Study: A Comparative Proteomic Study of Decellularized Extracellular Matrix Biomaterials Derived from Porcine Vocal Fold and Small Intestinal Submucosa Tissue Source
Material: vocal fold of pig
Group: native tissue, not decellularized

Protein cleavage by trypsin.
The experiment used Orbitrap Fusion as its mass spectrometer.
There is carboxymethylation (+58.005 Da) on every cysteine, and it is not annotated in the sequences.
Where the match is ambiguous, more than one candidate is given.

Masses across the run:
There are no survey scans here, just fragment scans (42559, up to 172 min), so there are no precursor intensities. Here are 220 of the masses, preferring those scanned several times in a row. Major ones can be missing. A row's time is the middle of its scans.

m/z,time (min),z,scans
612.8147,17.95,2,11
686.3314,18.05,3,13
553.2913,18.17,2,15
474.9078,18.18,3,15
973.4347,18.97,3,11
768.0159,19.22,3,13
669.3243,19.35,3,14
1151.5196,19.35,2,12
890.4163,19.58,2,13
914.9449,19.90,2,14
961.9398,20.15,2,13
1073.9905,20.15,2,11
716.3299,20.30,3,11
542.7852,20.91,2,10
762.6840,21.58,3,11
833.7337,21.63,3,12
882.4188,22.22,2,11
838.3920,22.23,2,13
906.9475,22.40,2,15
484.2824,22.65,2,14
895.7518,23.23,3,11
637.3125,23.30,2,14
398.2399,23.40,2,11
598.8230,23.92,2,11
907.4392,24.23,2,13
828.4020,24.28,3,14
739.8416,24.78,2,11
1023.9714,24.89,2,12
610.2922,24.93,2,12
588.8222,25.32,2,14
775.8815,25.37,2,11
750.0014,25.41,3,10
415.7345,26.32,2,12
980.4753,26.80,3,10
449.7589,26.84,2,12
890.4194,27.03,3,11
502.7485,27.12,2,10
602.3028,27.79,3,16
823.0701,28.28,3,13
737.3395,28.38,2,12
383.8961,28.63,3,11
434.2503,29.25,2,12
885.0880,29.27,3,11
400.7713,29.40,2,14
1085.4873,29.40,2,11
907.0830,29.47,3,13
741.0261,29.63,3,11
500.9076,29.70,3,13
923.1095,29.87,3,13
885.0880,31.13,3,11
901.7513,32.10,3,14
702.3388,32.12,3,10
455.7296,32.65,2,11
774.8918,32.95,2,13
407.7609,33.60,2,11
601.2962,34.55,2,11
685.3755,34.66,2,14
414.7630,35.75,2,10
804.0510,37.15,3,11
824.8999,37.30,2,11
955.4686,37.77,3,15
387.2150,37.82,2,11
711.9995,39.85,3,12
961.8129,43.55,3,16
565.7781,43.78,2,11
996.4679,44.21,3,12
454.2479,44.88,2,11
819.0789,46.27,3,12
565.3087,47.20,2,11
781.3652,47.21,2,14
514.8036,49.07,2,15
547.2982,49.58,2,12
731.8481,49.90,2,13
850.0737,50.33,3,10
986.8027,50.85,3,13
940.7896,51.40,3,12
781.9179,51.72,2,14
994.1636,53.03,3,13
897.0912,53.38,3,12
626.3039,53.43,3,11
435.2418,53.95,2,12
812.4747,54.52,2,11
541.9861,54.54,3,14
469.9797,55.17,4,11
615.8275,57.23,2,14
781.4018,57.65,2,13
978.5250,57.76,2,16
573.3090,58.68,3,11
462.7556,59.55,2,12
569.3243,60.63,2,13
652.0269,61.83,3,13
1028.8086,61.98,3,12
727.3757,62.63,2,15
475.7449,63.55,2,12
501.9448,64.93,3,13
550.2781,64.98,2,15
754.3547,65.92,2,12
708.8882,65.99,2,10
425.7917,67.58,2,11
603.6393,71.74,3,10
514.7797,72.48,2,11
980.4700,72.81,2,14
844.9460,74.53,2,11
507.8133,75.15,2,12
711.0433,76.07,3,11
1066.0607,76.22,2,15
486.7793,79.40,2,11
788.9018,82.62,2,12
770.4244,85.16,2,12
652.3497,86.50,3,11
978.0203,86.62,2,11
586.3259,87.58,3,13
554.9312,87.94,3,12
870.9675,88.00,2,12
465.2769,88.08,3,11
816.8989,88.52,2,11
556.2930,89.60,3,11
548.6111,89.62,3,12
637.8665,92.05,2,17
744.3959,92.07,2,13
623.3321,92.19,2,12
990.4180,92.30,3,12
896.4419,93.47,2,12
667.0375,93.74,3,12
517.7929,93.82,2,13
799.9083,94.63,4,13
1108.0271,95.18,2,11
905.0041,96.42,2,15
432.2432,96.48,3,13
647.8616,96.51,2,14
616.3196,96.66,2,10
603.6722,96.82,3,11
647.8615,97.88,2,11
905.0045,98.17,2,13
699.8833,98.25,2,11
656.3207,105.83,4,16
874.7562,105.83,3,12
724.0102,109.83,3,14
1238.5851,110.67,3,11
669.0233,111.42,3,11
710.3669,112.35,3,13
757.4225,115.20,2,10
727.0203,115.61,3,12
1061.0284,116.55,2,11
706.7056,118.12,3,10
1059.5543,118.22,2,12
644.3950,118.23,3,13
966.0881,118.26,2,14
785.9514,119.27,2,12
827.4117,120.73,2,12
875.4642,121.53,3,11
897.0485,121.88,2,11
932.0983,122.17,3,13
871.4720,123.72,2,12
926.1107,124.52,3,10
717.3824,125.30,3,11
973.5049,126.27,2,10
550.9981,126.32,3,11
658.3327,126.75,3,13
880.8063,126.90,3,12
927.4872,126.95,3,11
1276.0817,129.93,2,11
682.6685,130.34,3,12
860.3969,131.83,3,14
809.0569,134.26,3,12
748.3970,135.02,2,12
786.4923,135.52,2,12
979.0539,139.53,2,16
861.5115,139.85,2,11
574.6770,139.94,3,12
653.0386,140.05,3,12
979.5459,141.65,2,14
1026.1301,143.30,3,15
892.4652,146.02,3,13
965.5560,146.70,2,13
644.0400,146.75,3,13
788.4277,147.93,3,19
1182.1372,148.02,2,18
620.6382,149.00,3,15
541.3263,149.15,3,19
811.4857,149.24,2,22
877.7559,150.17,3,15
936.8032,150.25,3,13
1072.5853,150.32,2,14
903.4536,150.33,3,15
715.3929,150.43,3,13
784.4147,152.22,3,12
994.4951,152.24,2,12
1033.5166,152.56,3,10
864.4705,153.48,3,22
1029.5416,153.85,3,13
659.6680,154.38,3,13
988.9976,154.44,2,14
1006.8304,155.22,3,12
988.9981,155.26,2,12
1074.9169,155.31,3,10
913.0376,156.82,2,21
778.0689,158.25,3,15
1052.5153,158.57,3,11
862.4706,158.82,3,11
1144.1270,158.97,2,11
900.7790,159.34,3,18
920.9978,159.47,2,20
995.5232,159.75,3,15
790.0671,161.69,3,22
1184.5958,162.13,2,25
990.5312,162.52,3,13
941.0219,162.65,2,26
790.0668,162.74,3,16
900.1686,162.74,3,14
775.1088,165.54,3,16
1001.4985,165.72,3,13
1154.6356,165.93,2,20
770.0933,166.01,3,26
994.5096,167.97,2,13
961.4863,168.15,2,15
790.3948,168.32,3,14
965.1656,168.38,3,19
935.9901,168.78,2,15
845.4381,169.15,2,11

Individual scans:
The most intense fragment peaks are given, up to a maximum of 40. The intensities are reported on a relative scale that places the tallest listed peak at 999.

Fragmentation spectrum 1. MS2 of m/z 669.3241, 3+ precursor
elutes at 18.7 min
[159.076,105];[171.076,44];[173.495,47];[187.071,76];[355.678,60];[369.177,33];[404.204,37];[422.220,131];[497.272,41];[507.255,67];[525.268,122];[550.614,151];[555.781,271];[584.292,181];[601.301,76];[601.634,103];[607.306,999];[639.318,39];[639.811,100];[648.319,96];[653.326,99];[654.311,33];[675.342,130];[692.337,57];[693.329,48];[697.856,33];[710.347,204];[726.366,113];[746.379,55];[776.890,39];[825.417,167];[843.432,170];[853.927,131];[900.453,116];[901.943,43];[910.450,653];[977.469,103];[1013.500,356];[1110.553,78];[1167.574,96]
Assignments:
y6: 675.342
y7: 746.379
y8: 843.432
y8²⁺: 422.220
y9: 900.453
y10: 1013.500
y10²⁺: 507.255
y11: 1110.553
y11²⁺: 555.781
y12: 1167.574
y12²⁺: 584.292
y13²⁺: 648.319
y14²⁺: 697.856
y15²⁺: 726.366
y16²⁺: 776.890
y17²⁺: 825.417
y18²⁺: 853.927
y19²⁺: 910.450
y19³⁺: 607.306
b2: 187.071
y13-H2O²⁺: 639.318
y13-NH3²⁺: 639.811
y19-NH3²⁺: 901.943
a2: 159.076
internal P(ox)G: 171.076
internal P(ox)GPT: 369.177
internal P(ox)GPTGV: 525.268
Candidates:
1. GEP(ox)GPTGVQGPP(ox)GPAGEEGKR (90%)
Protein: Collagen type I alpha 1 chain (COL1A1, A0A8D1NJM6)

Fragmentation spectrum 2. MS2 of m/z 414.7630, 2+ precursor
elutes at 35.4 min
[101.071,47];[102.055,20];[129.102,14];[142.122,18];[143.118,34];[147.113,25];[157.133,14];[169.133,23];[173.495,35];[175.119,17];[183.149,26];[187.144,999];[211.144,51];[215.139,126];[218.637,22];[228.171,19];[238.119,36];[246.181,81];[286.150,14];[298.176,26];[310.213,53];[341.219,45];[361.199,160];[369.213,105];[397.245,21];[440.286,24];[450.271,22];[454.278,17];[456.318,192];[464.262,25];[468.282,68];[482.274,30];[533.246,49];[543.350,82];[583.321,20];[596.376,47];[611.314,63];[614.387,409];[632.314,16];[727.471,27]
Assignments:
y1: 147.113
y2: 246.181
y4: 456.318
y5: 543.350
y6: 614.387
y7: 727.471
b2: 215.139
y1-H2O: 129.102
y2-H2O: 228.171
y6-H2O: 596.376
a2: 187.144
internal PL-CO: 183.149
internal PL: 211.144
internal SPL: 298.176
internal PLV: 310.213
internal LASP: 369.213
internal SPLV: 397.245
Candidates:
1. TLASPLVK (99%)
Protein: Ig-like domain-containing protein (A0A4X1W4H6)

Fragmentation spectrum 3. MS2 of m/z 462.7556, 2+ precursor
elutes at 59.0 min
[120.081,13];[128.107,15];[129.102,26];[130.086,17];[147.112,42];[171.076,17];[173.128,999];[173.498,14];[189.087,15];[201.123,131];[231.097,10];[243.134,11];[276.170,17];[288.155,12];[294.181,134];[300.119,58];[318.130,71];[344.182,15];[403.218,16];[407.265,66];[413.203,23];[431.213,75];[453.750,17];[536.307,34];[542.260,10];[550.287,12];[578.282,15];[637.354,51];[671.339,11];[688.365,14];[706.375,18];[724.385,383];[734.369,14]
Assignments:
y1: 147.112
y2: 294.181
y3: 407.265
y4: 536.307
y5: 637.354
y6: 724.385
b2: 201.123
b3: 288.155
y1-H2O: 129.102
y1-NH3: 130.086
y2-H2O: 276.170
y6-H2O: 706.375
a2: 173.128
prec-H2O²⁺: 453.750
internal ST-H2O: 171.076
internal ST: 189.087
internal TE: 231.097
internal EL: 243.134
internal STE-H2O: 300.119
internal STE: 318.130
internal TEL: 344.182
internal LSTE: 431.213
Imm-F: 120.081
Candidates:
1. SLSTELFK (50%)
2. SLSTEIFK (50%)
The I/L forms fit the peaks equally well.
Protein: Myosin-1 (MYH1, Q9TV61) (or a close relative)

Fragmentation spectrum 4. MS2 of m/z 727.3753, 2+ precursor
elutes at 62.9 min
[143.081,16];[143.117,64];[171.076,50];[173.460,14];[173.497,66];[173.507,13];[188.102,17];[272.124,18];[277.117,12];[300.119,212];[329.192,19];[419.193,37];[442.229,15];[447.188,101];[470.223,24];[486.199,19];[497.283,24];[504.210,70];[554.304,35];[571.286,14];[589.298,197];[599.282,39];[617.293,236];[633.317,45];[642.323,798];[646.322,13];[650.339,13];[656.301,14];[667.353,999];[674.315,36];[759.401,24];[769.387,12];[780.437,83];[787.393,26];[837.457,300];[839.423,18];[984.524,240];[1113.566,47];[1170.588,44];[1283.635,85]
Assignments:
y3: 329.192
y5: 497.283
y6: 554.304
y7: 667.353
y8: 780.437
y9: 837.457
y10: 984.524
y11: 1113.566
y12: 1170.588
y13: 1283.635
y13²⁺: 642.323
b5: 470.223
b6: 617.293
b7: 674.315
b8: 787.393
y13-H2O²⁺: 633.317
b6-H2O: 599.282
b7-H2O: 656.301
b8-H2O: 769.387
a2: 143.117
a5: 442.229
a6: 589.298
a7: 646.322
a8: 759.401
internal P(ox)G-CO: 143.081
internal P(ox)G: 171.076
internal EF: 277.117
internal P(ox)GE: 300.119
internal P(ox)GEF: 447.188
internal P(ox)GEFG: 504.210
Candidates:
1. GIP(ox)GEFGLP(ox)GPAGPR (90%)
Protein: Collagen type I alpha 2 chain (COL1A2, A0A8W4FM91)

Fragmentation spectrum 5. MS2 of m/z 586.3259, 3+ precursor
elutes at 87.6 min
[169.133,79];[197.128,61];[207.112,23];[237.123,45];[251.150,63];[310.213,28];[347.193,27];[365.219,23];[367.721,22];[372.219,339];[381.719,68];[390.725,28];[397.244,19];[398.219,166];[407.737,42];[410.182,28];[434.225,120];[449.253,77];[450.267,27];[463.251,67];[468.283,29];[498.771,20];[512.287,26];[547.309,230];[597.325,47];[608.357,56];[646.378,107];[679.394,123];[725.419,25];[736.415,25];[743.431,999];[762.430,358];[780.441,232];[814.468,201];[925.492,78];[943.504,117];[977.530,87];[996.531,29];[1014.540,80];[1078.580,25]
Assignments:
y3: 347.193
y4: 434.225
y5: 547.309
y6: 646.378
y7: 743.431
y7²⁺: 372.219
y8: 814.468
y8²⁺: 407.737
y9: 977.530
y10: 1078.580
b2: 251.150
b3: 398.219
b5: 608.357
b6: 679.394
b7: 780.441
b7²⁺: 390.725
b8: 943.504
b9: 1014.540
y7-H2O: 725.419
b7-H2O: 762.430
b7-H2O²⁺: 381.719
b8-H2O: 925.492
b8-H2O²⁺: 463.251
b9-H2O: 996.531
b9-H2O²⁺: 498.771
internal PV-CO: 169.133
internal PV: 197.128
internal PVI: 310.213
internal PVIS: 397.244
internal PVISA: 468.283
internal PVISAE: 597.325
Candidates:
1. IHFPLATYAPVISAEK (99%)
Protein: Tubulin alpha-1B chain (TUBA1B, Q2XVP4)

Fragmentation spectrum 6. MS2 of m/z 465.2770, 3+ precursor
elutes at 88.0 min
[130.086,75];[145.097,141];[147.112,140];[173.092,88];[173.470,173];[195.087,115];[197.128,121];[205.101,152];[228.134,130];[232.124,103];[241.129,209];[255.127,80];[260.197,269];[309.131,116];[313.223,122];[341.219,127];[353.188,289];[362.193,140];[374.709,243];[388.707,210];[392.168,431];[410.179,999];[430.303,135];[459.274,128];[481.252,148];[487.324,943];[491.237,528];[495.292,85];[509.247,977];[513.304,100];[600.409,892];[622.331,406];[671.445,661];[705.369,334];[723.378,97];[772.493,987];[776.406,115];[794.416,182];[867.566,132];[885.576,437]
Assignments:
y1: 147.112
y2: 260.197
y4: 430.303
y5: 487.324
y6: 600.409
y7: 671.445
y8: 772.493
y9: 885.576
b2: 195.087
b3: 309.131
b4: 410.179
b5: 509.247
b5²⁺: 255.127
b6: 622.331
b7: 723.378
b7²⁺: 362.193
b8: 794.416
y1-NH3: 130.086
y9-H2O: 867.566
b4-H2O: 392.168
b5-H2O: 491.237
b7-H2O: 705.369
b7-H2O²⁺: 353.188
b8-H2O: 776.406
b8-H2O²⁺: 388.707
a5: 481.252
prec-H2O³⁺: 459.274
internal TA-CO: 145.097
internal TA: 173.092
internal LGG: 228.134
internal LGGI: 341.219
Candidates:
1. HGNTVLTALGGILK (99%)
Protein: Myoglobin (MB, P02189)

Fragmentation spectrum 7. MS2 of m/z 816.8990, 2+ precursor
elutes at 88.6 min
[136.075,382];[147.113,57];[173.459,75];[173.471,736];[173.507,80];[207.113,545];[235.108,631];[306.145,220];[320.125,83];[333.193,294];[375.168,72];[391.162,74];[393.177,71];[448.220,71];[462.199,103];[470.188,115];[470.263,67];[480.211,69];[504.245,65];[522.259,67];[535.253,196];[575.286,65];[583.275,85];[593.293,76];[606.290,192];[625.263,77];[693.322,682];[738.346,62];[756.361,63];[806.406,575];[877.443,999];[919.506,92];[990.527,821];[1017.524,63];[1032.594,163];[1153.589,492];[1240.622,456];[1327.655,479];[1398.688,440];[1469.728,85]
Assignments:
y1: 147.113
y2: 333.193
y3: 448.220
y4: 535.253
y5: 606.290
y6: 693.322
y7: 806.406
y8: 877.443
y9: 990.527
y10: 1153.589
y11: 1240.622
y12: 1327.655
y13: 1398.688
y14: 1469.728
b2: 235.108
b3: 306.145
b4: 393.177
b5: 480.211
b7: 756.361
b4-H2O: 375.168
b5-H2O: 462.199
b6-H2O: 625.263
b7-H2O: 738.346
a2: 207.113
Imm-Y: 136.075
Candidates:
1. YAASSYLALSASDWK (99%)
Protein: Ig lambda chain C region (P01846)

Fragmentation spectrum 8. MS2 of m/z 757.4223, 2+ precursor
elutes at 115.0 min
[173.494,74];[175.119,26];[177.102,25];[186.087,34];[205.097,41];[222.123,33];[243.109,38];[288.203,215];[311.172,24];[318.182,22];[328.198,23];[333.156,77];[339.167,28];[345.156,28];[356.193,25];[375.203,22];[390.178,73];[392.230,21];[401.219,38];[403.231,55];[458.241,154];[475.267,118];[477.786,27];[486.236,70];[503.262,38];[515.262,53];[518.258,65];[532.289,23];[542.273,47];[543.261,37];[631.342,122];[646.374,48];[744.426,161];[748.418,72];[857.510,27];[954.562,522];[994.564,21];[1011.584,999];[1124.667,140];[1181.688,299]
Assignments:
y1: 175.119
y2: 288.203
y3: 403.231
y4: 518.258
y5: 631.342
y6: 744.426
y7: 857.510
y8: 954.562
y8²⁺: 477.786
y9: 1011.584
y10: 1124.667
y11: 1181.688
b2: 205.097
b3: 333.156
b4: 390.178
b5: 503.262
y9-NH3: 994.564
y12-H2O²⁺: 646.374
b5-NH3: 486.236
b6-H2O: 542.273
b6-NH3: 543.261
a2: 177.102
a5: 475.267
prec-H2O²⁺: 748.418
internal GQ: 186.087
internal GQG: 243.109
internal GQGL: 356.193
Candidates:
1. FGQGLGPILLDDLR (99%)
Protein: Scavenger receptor cysteine-rich domain-containing protein DMBT1 (DMBT1, Q4A3R3)

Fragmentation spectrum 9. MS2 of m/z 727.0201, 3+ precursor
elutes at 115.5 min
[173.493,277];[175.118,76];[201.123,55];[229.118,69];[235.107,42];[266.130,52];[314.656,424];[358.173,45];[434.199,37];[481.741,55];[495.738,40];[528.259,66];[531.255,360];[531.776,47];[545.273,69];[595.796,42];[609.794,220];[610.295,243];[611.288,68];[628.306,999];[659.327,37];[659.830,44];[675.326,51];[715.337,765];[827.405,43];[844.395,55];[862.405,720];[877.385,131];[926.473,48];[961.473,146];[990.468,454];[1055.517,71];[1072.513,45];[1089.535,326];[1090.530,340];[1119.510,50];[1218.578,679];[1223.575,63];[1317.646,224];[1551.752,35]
Assignments:
y1: 175.118
y4: 434.199
y5: 531.255
y5²⁺: 266.130
y6: 628.306
y6²⁺: 314.656
y7: 715.337
y7²⁺: 358.173
y8: 862.405
y9: 961.473
b5: 528.259
b6: 675.326
b8: 877.385
b9: 990.468
b9²⁺: 495.738
b10: 1089.535
b10²⁺: 545.273
b11: 1218.578
b11²⁺: 609.794
b12: 1317.646
b12²⁺: 659.327
b14: 1551.752
y6-H2O: 610.295
y8-H2O: 844.395
y10-H2O: 1072.513
internal DL-CO: 201.123
internal DL: 229.118
internal FS: 235.107
b12²⁺ isotope: 659.830
b10 isotope: 1090.530
Candidates:
1. YGGLHFSDLVEVFSPPGSDR (99%)
Protein: Collagen alpha-2(VI) chain (A0A480W6C8)

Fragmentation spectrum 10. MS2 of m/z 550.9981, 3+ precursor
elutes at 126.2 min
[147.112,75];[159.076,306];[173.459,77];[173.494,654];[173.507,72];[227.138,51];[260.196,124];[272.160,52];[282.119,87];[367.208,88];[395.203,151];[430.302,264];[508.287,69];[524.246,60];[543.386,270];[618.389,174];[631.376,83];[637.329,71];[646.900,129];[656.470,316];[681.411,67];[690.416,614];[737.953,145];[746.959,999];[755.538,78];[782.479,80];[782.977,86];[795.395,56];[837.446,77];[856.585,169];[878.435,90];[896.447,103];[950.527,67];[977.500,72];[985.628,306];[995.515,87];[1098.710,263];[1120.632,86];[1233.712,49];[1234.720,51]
Assignments:
y1: 147.112
y2: 260.196
y4: 430.302
y5: 543.386
y6: 656.470
y7: 755.538
y8: 856.585
y9: 985.628
y10: 1098.710
y11²⁺: 618.389
y12²⁺: 646.900
y13²⁺: 690.416
y14²⁺: 746.959
y15²⁺: 782.479
b2: 159.076
b3: 272.160
b8: 795.395
b9: 896.447
b10: 995.515
y13-H2O²⁺: 681.411
y14-H2O²⁺: 737.953
b9-H2O: 878.435
b10-H2O: 977.500
internal SGH: 282.119
internal LSGH: 395.203
y15²⁺ isotope: 782.977
Candidates:
1. SALSGHLETVILGLLK (99%)
Protein: Annexin A2 (ANXA2, P19620)

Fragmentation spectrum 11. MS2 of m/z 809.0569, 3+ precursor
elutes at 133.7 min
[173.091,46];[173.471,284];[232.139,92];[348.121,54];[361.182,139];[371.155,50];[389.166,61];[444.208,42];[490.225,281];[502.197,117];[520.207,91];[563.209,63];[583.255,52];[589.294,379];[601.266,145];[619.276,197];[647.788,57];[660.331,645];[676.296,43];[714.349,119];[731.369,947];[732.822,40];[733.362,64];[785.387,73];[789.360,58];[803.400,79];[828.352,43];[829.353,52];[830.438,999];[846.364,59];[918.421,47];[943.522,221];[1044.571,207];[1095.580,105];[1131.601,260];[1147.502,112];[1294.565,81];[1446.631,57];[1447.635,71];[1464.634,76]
Assignments:
y2: 232.139
y3: 361.182
y4: 490.225
y5: 589.294
y6: 660.331
y7: 731.369
y8: 830.438
y9: 943.522
y10: 1044.571
y11: 1131.601
b2: 173.091
b4: 389.166
b5: 520.207
b6: 619.276
b8: 803.400
b9: 918.421
b11: 1147.502
b12: 1294.565
b4-H2O: 371.155
b5-H2O: 502.197
b6-H2O: 601.266
b7-H2O: 714.349
b8-H2O: 785.387
b14-H2O: 1464.634
internal SEM: 348.121
Candidates:
1. TASEMVLADDNFSTIVAAVEEGR (99%)
Protein: Sarcoplasmic/endoplasmic reticulum calcium ATPase 2 (ATP2A2, P11607)

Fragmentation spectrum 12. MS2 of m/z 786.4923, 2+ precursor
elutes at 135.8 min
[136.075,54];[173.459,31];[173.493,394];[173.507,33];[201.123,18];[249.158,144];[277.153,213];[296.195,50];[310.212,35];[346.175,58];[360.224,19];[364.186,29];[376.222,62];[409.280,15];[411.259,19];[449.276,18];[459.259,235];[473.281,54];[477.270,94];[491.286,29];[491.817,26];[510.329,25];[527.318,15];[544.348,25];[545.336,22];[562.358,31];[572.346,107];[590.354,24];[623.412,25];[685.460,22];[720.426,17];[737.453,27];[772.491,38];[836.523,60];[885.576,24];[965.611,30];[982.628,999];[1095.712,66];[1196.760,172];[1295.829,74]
Assignments:
y3: 360.224
y6: 685.460
y7: 772.491
y8: 885.576
y9: 982.628
y9²⁺: 491.817
y10: 1095.712
y11: 1196.760
y12: 1295.829
b2: 277.153
b3: 376.222
b4: 477.270
b5: 590.354
b4-H2O: 459.259
b5-H2O: 572.346
a2: 249.158
a4: 449.276
a5: 562.358
internal VT: 201.123
internal YVT-H2O: 346.175
internal YVT: 364.186
internal VTIP: 411.259
internal PLSLV: 510.329
internal PLSLVL: 623.412
Imm-Y: 136.075
Candidates:
1. LYVTIPLSLVLNVK (99%)
Protein: BPI fold-containing family A member 1 (BPIFA1, Q5XW65)

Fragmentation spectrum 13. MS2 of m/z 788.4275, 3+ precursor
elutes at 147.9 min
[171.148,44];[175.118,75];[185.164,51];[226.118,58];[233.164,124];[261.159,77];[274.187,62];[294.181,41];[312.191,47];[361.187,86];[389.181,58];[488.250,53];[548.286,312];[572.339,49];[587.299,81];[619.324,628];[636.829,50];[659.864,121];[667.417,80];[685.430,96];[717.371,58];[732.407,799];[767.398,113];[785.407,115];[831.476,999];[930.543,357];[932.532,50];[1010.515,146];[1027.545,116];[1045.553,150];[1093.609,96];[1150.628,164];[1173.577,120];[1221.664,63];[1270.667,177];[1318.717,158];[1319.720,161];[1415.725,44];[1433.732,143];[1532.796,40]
Assignments:
y1: 175.118
y2: 274.187
y4: 548.286
y5: 619.324
y6: 732.407
y7: 831.476
y8: 930.543
y9: 1093.609
y10: 1150.628
y11: 1221.664
y12: 1318.717
y12²⁺: 659.864
b2: 261.159
b5: 572.339
b6: 685.430
b10: 1045.553
b13: 1270.667
b14: 1433.732
b15: 1532.796
b6-H2O: 667.417
b10-H2O: 1027.545
b14-H2O: 1415.725
a2: 233.164
internal PAG: 226.118
internal PLT-H2O: 294.181
internal PLT: 312.191
internal PAGY: 389.181
internal PAGYV: 488.250
y12 isotope: 1319.720
Candidates:
1. IFPLTLGSSEPAGYVVIACLVR (99%)
Protein: IgM (A0A480QMR6)

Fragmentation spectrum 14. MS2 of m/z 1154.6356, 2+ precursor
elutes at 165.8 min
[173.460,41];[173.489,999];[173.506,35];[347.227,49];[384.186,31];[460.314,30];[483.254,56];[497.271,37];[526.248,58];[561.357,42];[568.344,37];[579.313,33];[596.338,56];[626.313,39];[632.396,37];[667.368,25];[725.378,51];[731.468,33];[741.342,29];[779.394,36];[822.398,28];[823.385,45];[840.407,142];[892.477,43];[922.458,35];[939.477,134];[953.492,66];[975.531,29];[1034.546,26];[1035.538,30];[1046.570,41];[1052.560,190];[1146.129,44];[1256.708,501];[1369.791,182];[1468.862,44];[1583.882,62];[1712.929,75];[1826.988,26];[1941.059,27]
Assignments:
y3: 347.227
y4: 460.314
y5: 561.357
y6: 632.396
y7: 731.468
y9: 975.531
y10: 1046.570
y12: 1256.708
y13: 1369.791
y14: 1468.862
y15: 1583.882
y16: 1712.929
b5: 483.254
b6: 596.338
b7: 725.378
b8: 840.407
b9: 939.477
b10: 1052.560
b6-NH3: 579.313
b8-H2O: 822.398
b8-NH3: 823.385
b10-H2O: 1034.546
b10-NH3: 1035.538
a6: 568.344
prec-NH3²⁺: 1146.129
internal PTAN: 384.186
internal PTANL: 497.271
internal PLAED: 526.248
internal PTANLE: 626.313
Candidates:
1. VPTANLEDVLPLAEDVATILSK (99%)
Protein: Vitamin D-binding protein (GC, A0A8D0T3D6)

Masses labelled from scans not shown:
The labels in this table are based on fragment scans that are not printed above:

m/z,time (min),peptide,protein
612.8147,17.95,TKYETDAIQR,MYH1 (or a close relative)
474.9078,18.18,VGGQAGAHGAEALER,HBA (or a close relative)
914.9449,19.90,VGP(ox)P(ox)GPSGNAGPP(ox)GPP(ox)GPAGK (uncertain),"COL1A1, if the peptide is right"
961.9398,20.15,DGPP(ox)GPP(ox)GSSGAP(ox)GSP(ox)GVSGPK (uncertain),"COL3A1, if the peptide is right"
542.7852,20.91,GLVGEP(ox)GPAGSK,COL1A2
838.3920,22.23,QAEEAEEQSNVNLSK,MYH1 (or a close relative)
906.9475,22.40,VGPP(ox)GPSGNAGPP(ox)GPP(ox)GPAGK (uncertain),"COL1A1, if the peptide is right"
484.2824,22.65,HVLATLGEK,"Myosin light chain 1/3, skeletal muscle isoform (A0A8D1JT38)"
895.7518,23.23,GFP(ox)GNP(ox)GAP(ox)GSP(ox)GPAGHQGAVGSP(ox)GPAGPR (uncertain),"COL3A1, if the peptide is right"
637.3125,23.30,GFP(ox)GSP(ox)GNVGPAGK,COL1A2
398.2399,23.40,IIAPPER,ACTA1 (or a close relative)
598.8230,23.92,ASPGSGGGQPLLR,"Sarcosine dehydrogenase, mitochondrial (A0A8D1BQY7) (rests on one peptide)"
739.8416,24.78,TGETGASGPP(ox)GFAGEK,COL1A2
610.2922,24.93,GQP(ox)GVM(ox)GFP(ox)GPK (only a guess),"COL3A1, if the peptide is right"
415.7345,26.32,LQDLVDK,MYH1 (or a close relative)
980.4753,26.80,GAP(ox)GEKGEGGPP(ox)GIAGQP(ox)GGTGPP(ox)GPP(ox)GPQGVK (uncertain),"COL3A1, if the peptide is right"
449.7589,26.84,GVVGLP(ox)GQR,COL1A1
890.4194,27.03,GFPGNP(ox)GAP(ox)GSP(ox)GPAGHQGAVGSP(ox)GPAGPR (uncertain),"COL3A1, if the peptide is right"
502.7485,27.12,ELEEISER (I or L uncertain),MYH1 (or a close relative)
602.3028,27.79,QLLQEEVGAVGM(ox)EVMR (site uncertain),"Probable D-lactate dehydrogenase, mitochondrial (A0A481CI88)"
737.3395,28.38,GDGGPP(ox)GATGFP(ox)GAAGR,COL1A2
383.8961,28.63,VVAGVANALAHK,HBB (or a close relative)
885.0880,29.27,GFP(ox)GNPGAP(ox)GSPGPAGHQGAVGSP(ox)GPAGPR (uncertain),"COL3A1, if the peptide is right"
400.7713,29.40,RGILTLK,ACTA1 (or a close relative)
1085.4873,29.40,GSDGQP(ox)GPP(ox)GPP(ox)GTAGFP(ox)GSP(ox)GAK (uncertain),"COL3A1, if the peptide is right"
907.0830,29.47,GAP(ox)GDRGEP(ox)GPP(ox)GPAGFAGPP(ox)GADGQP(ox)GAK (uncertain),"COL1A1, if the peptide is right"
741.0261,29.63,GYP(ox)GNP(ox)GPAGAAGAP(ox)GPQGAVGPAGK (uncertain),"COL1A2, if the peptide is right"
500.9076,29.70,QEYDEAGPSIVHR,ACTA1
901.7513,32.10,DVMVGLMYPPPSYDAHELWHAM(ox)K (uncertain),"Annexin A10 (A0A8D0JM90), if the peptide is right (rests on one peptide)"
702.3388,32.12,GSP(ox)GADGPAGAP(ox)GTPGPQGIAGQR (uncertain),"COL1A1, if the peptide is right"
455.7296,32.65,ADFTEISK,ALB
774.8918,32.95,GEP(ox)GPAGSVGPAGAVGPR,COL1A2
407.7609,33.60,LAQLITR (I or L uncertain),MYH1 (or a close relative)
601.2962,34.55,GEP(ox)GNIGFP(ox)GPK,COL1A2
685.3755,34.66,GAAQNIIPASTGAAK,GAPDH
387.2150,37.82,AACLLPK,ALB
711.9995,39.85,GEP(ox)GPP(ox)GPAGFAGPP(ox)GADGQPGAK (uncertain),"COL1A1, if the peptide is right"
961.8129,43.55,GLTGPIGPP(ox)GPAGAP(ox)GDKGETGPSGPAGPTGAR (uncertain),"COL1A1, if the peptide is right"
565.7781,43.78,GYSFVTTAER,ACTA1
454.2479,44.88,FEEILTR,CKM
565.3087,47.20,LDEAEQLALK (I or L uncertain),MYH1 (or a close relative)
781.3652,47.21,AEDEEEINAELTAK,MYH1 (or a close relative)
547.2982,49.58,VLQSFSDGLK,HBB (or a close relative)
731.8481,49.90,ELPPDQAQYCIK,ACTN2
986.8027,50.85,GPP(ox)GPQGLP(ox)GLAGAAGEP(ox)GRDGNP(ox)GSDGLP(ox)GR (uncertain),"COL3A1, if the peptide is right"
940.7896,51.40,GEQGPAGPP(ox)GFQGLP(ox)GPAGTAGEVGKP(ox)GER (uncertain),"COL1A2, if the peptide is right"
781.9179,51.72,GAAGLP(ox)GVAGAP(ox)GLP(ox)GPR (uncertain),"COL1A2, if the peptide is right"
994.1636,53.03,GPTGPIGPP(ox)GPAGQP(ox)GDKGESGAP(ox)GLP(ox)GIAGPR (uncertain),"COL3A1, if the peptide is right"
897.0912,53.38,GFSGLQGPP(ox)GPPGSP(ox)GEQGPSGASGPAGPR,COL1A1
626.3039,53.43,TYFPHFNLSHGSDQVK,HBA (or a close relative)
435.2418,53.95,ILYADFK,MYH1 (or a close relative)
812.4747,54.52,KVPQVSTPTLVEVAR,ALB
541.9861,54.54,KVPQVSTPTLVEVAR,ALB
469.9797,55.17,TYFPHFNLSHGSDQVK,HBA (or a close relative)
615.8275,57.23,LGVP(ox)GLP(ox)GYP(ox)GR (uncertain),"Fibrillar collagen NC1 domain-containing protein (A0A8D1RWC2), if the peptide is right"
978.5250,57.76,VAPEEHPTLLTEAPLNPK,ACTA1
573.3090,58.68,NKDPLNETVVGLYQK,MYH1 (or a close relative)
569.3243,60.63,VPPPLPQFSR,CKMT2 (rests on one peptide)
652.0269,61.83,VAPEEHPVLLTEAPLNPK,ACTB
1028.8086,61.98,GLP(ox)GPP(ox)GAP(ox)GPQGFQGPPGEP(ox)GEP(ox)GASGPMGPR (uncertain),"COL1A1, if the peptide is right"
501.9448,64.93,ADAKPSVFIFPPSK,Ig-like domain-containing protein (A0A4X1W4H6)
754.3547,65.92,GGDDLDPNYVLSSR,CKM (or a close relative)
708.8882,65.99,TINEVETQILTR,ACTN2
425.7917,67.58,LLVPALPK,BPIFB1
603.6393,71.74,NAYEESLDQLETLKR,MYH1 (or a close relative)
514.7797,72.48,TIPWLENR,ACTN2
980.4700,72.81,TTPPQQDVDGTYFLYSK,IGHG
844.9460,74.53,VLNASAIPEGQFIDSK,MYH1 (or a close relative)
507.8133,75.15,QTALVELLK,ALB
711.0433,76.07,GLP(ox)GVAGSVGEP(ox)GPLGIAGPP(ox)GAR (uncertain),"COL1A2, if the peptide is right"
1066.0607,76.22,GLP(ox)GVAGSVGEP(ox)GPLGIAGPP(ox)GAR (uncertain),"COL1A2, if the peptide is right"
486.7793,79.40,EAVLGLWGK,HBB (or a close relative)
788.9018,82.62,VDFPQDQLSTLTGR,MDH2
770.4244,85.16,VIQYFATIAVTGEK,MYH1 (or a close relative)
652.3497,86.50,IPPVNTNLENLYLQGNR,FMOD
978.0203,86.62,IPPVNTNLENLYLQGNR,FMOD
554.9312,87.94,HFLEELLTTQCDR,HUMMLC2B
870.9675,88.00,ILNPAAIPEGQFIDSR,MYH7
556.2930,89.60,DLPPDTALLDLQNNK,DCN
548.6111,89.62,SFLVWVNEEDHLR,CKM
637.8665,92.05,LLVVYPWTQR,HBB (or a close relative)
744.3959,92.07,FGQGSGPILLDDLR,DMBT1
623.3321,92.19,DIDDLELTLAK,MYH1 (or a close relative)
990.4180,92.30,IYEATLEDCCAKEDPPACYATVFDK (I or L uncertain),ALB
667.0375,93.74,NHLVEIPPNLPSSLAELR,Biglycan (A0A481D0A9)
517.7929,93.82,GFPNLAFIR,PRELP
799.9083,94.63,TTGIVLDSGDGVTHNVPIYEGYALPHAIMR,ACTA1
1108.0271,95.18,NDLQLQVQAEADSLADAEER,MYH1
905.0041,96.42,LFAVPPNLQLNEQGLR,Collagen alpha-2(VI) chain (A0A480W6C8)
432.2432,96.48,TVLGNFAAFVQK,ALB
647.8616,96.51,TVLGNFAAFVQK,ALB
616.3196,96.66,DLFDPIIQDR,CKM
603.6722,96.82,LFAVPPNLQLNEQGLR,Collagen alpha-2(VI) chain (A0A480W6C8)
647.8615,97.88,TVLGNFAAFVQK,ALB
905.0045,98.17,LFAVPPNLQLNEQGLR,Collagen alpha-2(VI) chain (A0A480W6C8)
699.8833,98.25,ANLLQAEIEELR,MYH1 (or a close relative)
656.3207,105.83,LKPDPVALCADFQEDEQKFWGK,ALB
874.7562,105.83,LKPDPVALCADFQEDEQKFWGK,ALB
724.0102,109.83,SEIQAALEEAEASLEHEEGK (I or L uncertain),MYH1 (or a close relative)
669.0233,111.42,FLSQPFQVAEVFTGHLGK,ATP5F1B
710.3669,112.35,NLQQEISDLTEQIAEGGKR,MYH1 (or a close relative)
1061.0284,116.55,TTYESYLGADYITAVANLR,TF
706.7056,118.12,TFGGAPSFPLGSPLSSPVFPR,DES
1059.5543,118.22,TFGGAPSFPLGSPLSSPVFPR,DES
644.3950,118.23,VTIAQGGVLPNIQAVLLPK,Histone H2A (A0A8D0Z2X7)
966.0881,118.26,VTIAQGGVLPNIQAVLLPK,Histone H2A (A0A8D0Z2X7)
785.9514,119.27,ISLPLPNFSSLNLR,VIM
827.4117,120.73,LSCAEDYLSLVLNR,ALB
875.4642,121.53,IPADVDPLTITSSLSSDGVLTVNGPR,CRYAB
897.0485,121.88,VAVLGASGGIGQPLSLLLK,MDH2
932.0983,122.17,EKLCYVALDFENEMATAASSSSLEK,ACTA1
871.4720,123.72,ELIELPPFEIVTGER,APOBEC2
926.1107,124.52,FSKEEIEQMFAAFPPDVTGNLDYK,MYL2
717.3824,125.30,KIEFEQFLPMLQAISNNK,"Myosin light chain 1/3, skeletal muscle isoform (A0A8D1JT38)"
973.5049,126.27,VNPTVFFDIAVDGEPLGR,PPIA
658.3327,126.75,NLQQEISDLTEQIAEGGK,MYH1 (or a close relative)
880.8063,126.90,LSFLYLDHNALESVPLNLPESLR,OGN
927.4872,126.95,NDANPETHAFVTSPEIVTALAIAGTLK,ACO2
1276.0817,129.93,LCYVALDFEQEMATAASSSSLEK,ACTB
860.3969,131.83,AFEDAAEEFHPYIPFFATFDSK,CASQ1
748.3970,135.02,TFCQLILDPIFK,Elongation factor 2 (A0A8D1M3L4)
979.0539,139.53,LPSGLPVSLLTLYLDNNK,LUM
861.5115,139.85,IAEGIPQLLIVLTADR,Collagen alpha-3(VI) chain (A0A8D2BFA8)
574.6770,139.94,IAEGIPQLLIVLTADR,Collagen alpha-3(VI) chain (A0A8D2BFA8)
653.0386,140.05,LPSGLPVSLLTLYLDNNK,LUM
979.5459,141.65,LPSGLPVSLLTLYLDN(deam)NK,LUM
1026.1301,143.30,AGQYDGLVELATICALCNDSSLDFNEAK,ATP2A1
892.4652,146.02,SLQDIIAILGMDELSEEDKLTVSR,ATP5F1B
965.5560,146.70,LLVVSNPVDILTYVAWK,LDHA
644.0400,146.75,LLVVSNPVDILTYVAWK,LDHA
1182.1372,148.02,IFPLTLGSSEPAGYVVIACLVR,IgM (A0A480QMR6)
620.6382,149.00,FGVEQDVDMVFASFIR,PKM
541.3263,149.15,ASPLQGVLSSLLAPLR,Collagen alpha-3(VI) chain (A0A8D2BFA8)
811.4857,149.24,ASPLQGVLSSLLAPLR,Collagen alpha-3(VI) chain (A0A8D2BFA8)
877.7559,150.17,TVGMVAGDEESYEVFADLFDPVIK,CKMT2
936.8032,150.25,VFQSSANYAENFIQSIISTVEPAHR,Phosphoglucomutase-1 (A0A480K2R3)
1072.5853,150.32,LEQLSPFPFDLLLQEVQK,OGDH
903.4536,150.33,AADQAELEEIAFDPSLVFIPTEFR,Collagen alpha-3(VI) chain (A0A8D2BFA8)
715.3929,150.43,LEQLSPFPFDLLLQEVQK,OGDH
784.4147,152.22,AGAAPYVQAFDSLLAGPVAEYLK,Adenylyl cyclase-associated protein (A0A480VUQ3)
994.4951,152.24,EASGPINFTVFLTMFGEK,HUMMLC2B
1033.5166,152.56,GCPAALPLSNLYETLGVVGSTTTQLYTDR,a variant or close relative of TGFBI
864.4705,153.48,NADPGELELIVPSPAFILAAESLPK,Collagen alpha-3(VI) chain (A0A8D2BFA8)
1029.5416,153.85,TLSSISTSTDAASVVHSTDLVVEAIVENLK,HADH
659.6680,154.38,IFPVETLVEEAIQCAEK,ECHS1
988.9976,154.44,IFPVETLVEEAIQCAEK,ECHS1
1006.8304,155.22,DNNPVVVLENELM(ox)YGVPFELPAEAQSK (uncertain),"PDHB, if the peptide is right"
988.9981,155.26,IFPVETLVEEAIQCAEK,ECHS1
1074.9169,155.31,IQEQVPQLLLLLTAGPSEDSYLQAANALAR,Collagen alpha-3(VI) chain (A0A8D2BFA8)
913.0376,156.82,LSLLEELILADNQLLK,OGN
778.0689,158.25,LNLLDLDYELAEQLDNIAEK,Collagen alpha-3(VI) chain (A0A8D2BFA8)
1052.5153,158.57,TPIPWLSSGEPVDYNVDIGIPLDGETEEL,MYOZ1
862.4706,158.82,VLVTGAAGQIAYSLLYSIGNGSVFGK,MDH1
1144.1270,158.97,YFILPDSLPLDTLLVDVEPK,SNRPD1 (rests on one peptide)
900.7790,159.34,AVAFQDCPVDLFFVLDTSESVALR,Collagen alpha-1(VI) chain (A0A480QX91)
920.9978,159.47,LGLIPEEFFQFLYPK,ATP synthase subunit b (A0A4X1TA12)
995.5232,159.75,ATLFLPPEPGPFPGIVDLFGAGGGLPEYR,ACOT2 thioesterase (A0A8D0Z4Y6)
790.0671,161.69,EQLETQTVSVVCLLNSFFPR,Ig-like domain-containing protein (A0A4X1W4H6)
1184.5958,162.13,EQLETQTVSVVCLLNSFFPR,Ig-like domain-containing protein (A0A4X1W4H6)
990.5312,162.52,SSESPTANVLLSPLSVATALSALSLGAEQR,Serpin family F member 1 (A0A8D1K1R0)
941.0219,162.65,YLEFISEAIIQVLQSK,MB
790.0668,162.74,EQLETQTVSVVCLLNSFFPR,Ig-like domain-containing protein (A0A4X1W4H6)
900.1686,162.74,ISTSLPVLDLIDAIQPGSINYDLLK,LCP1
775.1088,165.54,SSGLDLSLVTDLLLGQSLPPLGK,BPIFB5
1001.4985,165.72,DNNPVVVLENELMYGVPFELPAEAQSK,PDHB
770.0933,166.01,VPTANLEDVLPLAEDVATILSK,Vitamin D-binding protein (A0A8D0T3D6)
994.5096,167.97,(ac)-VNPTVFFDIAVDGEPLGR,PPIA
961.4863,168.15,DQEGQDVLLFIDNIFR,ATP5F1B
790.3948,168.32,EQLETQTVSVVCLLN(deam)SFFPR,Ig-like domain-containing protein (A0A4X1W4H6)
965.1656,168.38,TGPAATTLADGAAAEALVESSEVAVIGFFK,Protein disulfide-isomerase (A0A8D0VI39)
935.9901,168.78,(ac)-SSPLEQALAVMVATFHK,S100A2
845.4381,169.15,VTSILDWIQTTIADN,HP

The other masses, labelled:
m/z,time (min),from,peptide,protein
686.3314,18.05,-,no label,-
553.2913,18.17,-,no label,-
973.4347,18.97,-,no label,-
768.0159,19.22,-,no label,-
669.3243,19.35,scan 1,GEP(ox)GPTGVQGPP(ox)GPAGEEGKR,COL1A1
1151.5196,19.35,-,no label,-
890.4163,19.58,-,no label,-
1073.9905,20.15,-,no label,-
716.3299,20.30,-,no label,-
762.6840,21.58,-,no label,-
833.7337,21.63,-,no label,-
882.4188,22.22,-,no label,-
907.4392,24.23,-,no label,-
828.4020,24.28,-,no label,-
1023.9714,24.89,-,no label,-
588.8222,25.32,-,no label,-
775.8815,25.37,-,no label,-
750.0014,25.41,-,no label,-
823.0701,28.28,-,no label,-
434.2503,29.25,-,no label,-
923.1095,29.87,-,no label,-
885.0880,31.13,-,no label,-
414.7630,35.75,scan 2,TLASPLVK,Ig-like domain-containing protein (A0A4X1W4H6)
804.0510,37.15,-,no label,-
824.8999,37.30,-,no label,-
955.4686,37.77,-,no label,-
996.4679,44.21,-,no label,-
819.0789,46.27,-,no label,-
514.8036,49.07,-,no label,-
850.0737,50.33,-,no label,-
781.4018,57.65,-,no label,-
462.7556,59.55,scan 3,SLSTELFK (I or L uncertain),MYH1 (or a close relative)
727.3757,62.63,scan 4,GIP(ox)GEFGLP(ox)GPAGPR,COL1A2
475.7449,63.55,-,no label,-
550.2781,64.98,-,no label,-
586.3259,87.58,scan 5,IHFPLATYAPVISAEK,TUBA1B
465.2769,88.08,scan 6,HGNTVLTALGGILK,MB
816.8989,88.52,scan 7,YAASSYLALSASDWK,Ig lambda chain C region (P01846)
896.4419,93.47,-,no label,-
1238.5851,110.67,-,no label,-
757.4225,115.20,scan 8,FGQGLGPILLDDLR,DMBT1
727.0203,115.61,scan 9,YGGLHFSDLVEVFSPPGSDR,Collagen alpha-2(VI) chain (A0A480W6C8)
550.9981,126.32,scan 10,SALSGHLETVILGLLK,ANXA2
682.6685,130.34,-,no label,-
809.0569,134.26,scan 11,TASEMVLADDNFSTIVAAVEEGR,ATP2A2
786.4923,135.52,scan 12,LYVTIPLSLVLNVK,BPIFA1
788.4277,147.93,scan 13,IFPLTLGSSEPAGYVVIACLVR,IgM (A0A480QMR6)
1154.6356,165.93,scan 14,VPTANLEDVLPLAEDVATILSK,Vitamin D-binding protein (A0A8D0T3D6)

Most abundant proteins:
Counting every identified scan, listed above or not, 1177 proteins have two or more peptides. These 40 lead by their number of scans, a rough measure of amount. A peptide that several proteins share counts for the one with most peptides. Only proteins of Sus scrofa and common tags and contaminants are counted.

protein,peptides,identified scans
"Myosin-1 (MYH1, Q9TV61)",205,1791
"Albumin (ALB, P08835)",67,1228
"Actin, alpha skeletal muscle (ACTA1, P68137)",34,725
Collagen alpha-3(VI) chain (A0A8D2BFA8),111,715
"Collagen type I alpha 1 chain (COL1A1, A0A8D1NJM6)",38,642
"Collagen type I alpha 2 chain (COL1A2, A0A8W4FM91)",41,483
"Myosin-7 (MYH7, P79293)",104,482
"F-actin cross-linking protein (ACTN2, F1RHL9)",69,397
"Collagen type III alpha 1 chain (COL3A1, A0A8D2BLC3)",35,375
Titin (A0A480SN35),253,366
Nebulin isoform 3 (A0A481BBQ7),184,351
"Hemoglobin subunit beta (HBB, P02067)",21,332
Collagen alpha-1(XIV) chain (A0A480NIR7),64,304
"Creatine kinase M-type (CKM, Q5XLD3)",28,296
"Vimentin (VIM, P02543)",39,292
"Beta-enolase (ENO3, Q1KYT0)",29,276
"Serotransferrin (TF, P09571)",54,269
"Fructose-bisphosphate aldolase (ALDOA, A0A8D1HN75)",29,262
"HUMMLC2B (HUMMLC2B, A1XQT5)",22,253
"ATP synthase subunit beta (ATP5F1B, K7GLT8)",27,228
"Hemoglobin subunit alpha (HBA, P01965)",13,224
"Mimecan (OGN, A0A8D0X3E2)",17,204
Plectin (A0A480IPA8),106,198
"Alpha-1,4 glucan phosphorylase (A0A8D0SYG6)",54,189
Ig-like domain-containing protein (A0A4X1W4H6),10,181
"Keratin 19 (KRT19, A0A8D1DHP1)",49,180
Filamin-C isoform b (A0A480U5F8),73,178
"Myosin light chain 1/3, skeletal muscle isoform (A0A8D1JT38)",20,178
"Glyceraldehyde-3-phosphate dehydrogenase (GAPDH, P00355)",19,178
Collagen alpha-2(VI) chain (A0A480W6C8),29,177
"BPI fold containing family B member 1 (BPIFB1, A0A8D1KXC5)",23,173
Collagen alpha-1(VI) chain (A0A480QX91),33,171
"Multifunctional fusion protein (PKM, A0A8D0Y5R0)",28,170
"Calcium-transporting ATPase (ATP2A1, A0A8D1AY45)",29,169
"Myoglobin (MB, P02189)",10,169
"Myosin-binding protein C, slow-type (MYBPC1, A0A4X1T308)",57,168
"ATP synthase F(1) complex subunit alpha, mitochondrial (ATP5F1A, P80021)",28,168
"Tropomyosin alpha-1 chain (TPM1, P42639)",32,159
Alpha-actinin-3 (A0A4X1TK61),39,150
"Myosin-2 (MYH2, Q9TV63)",32,150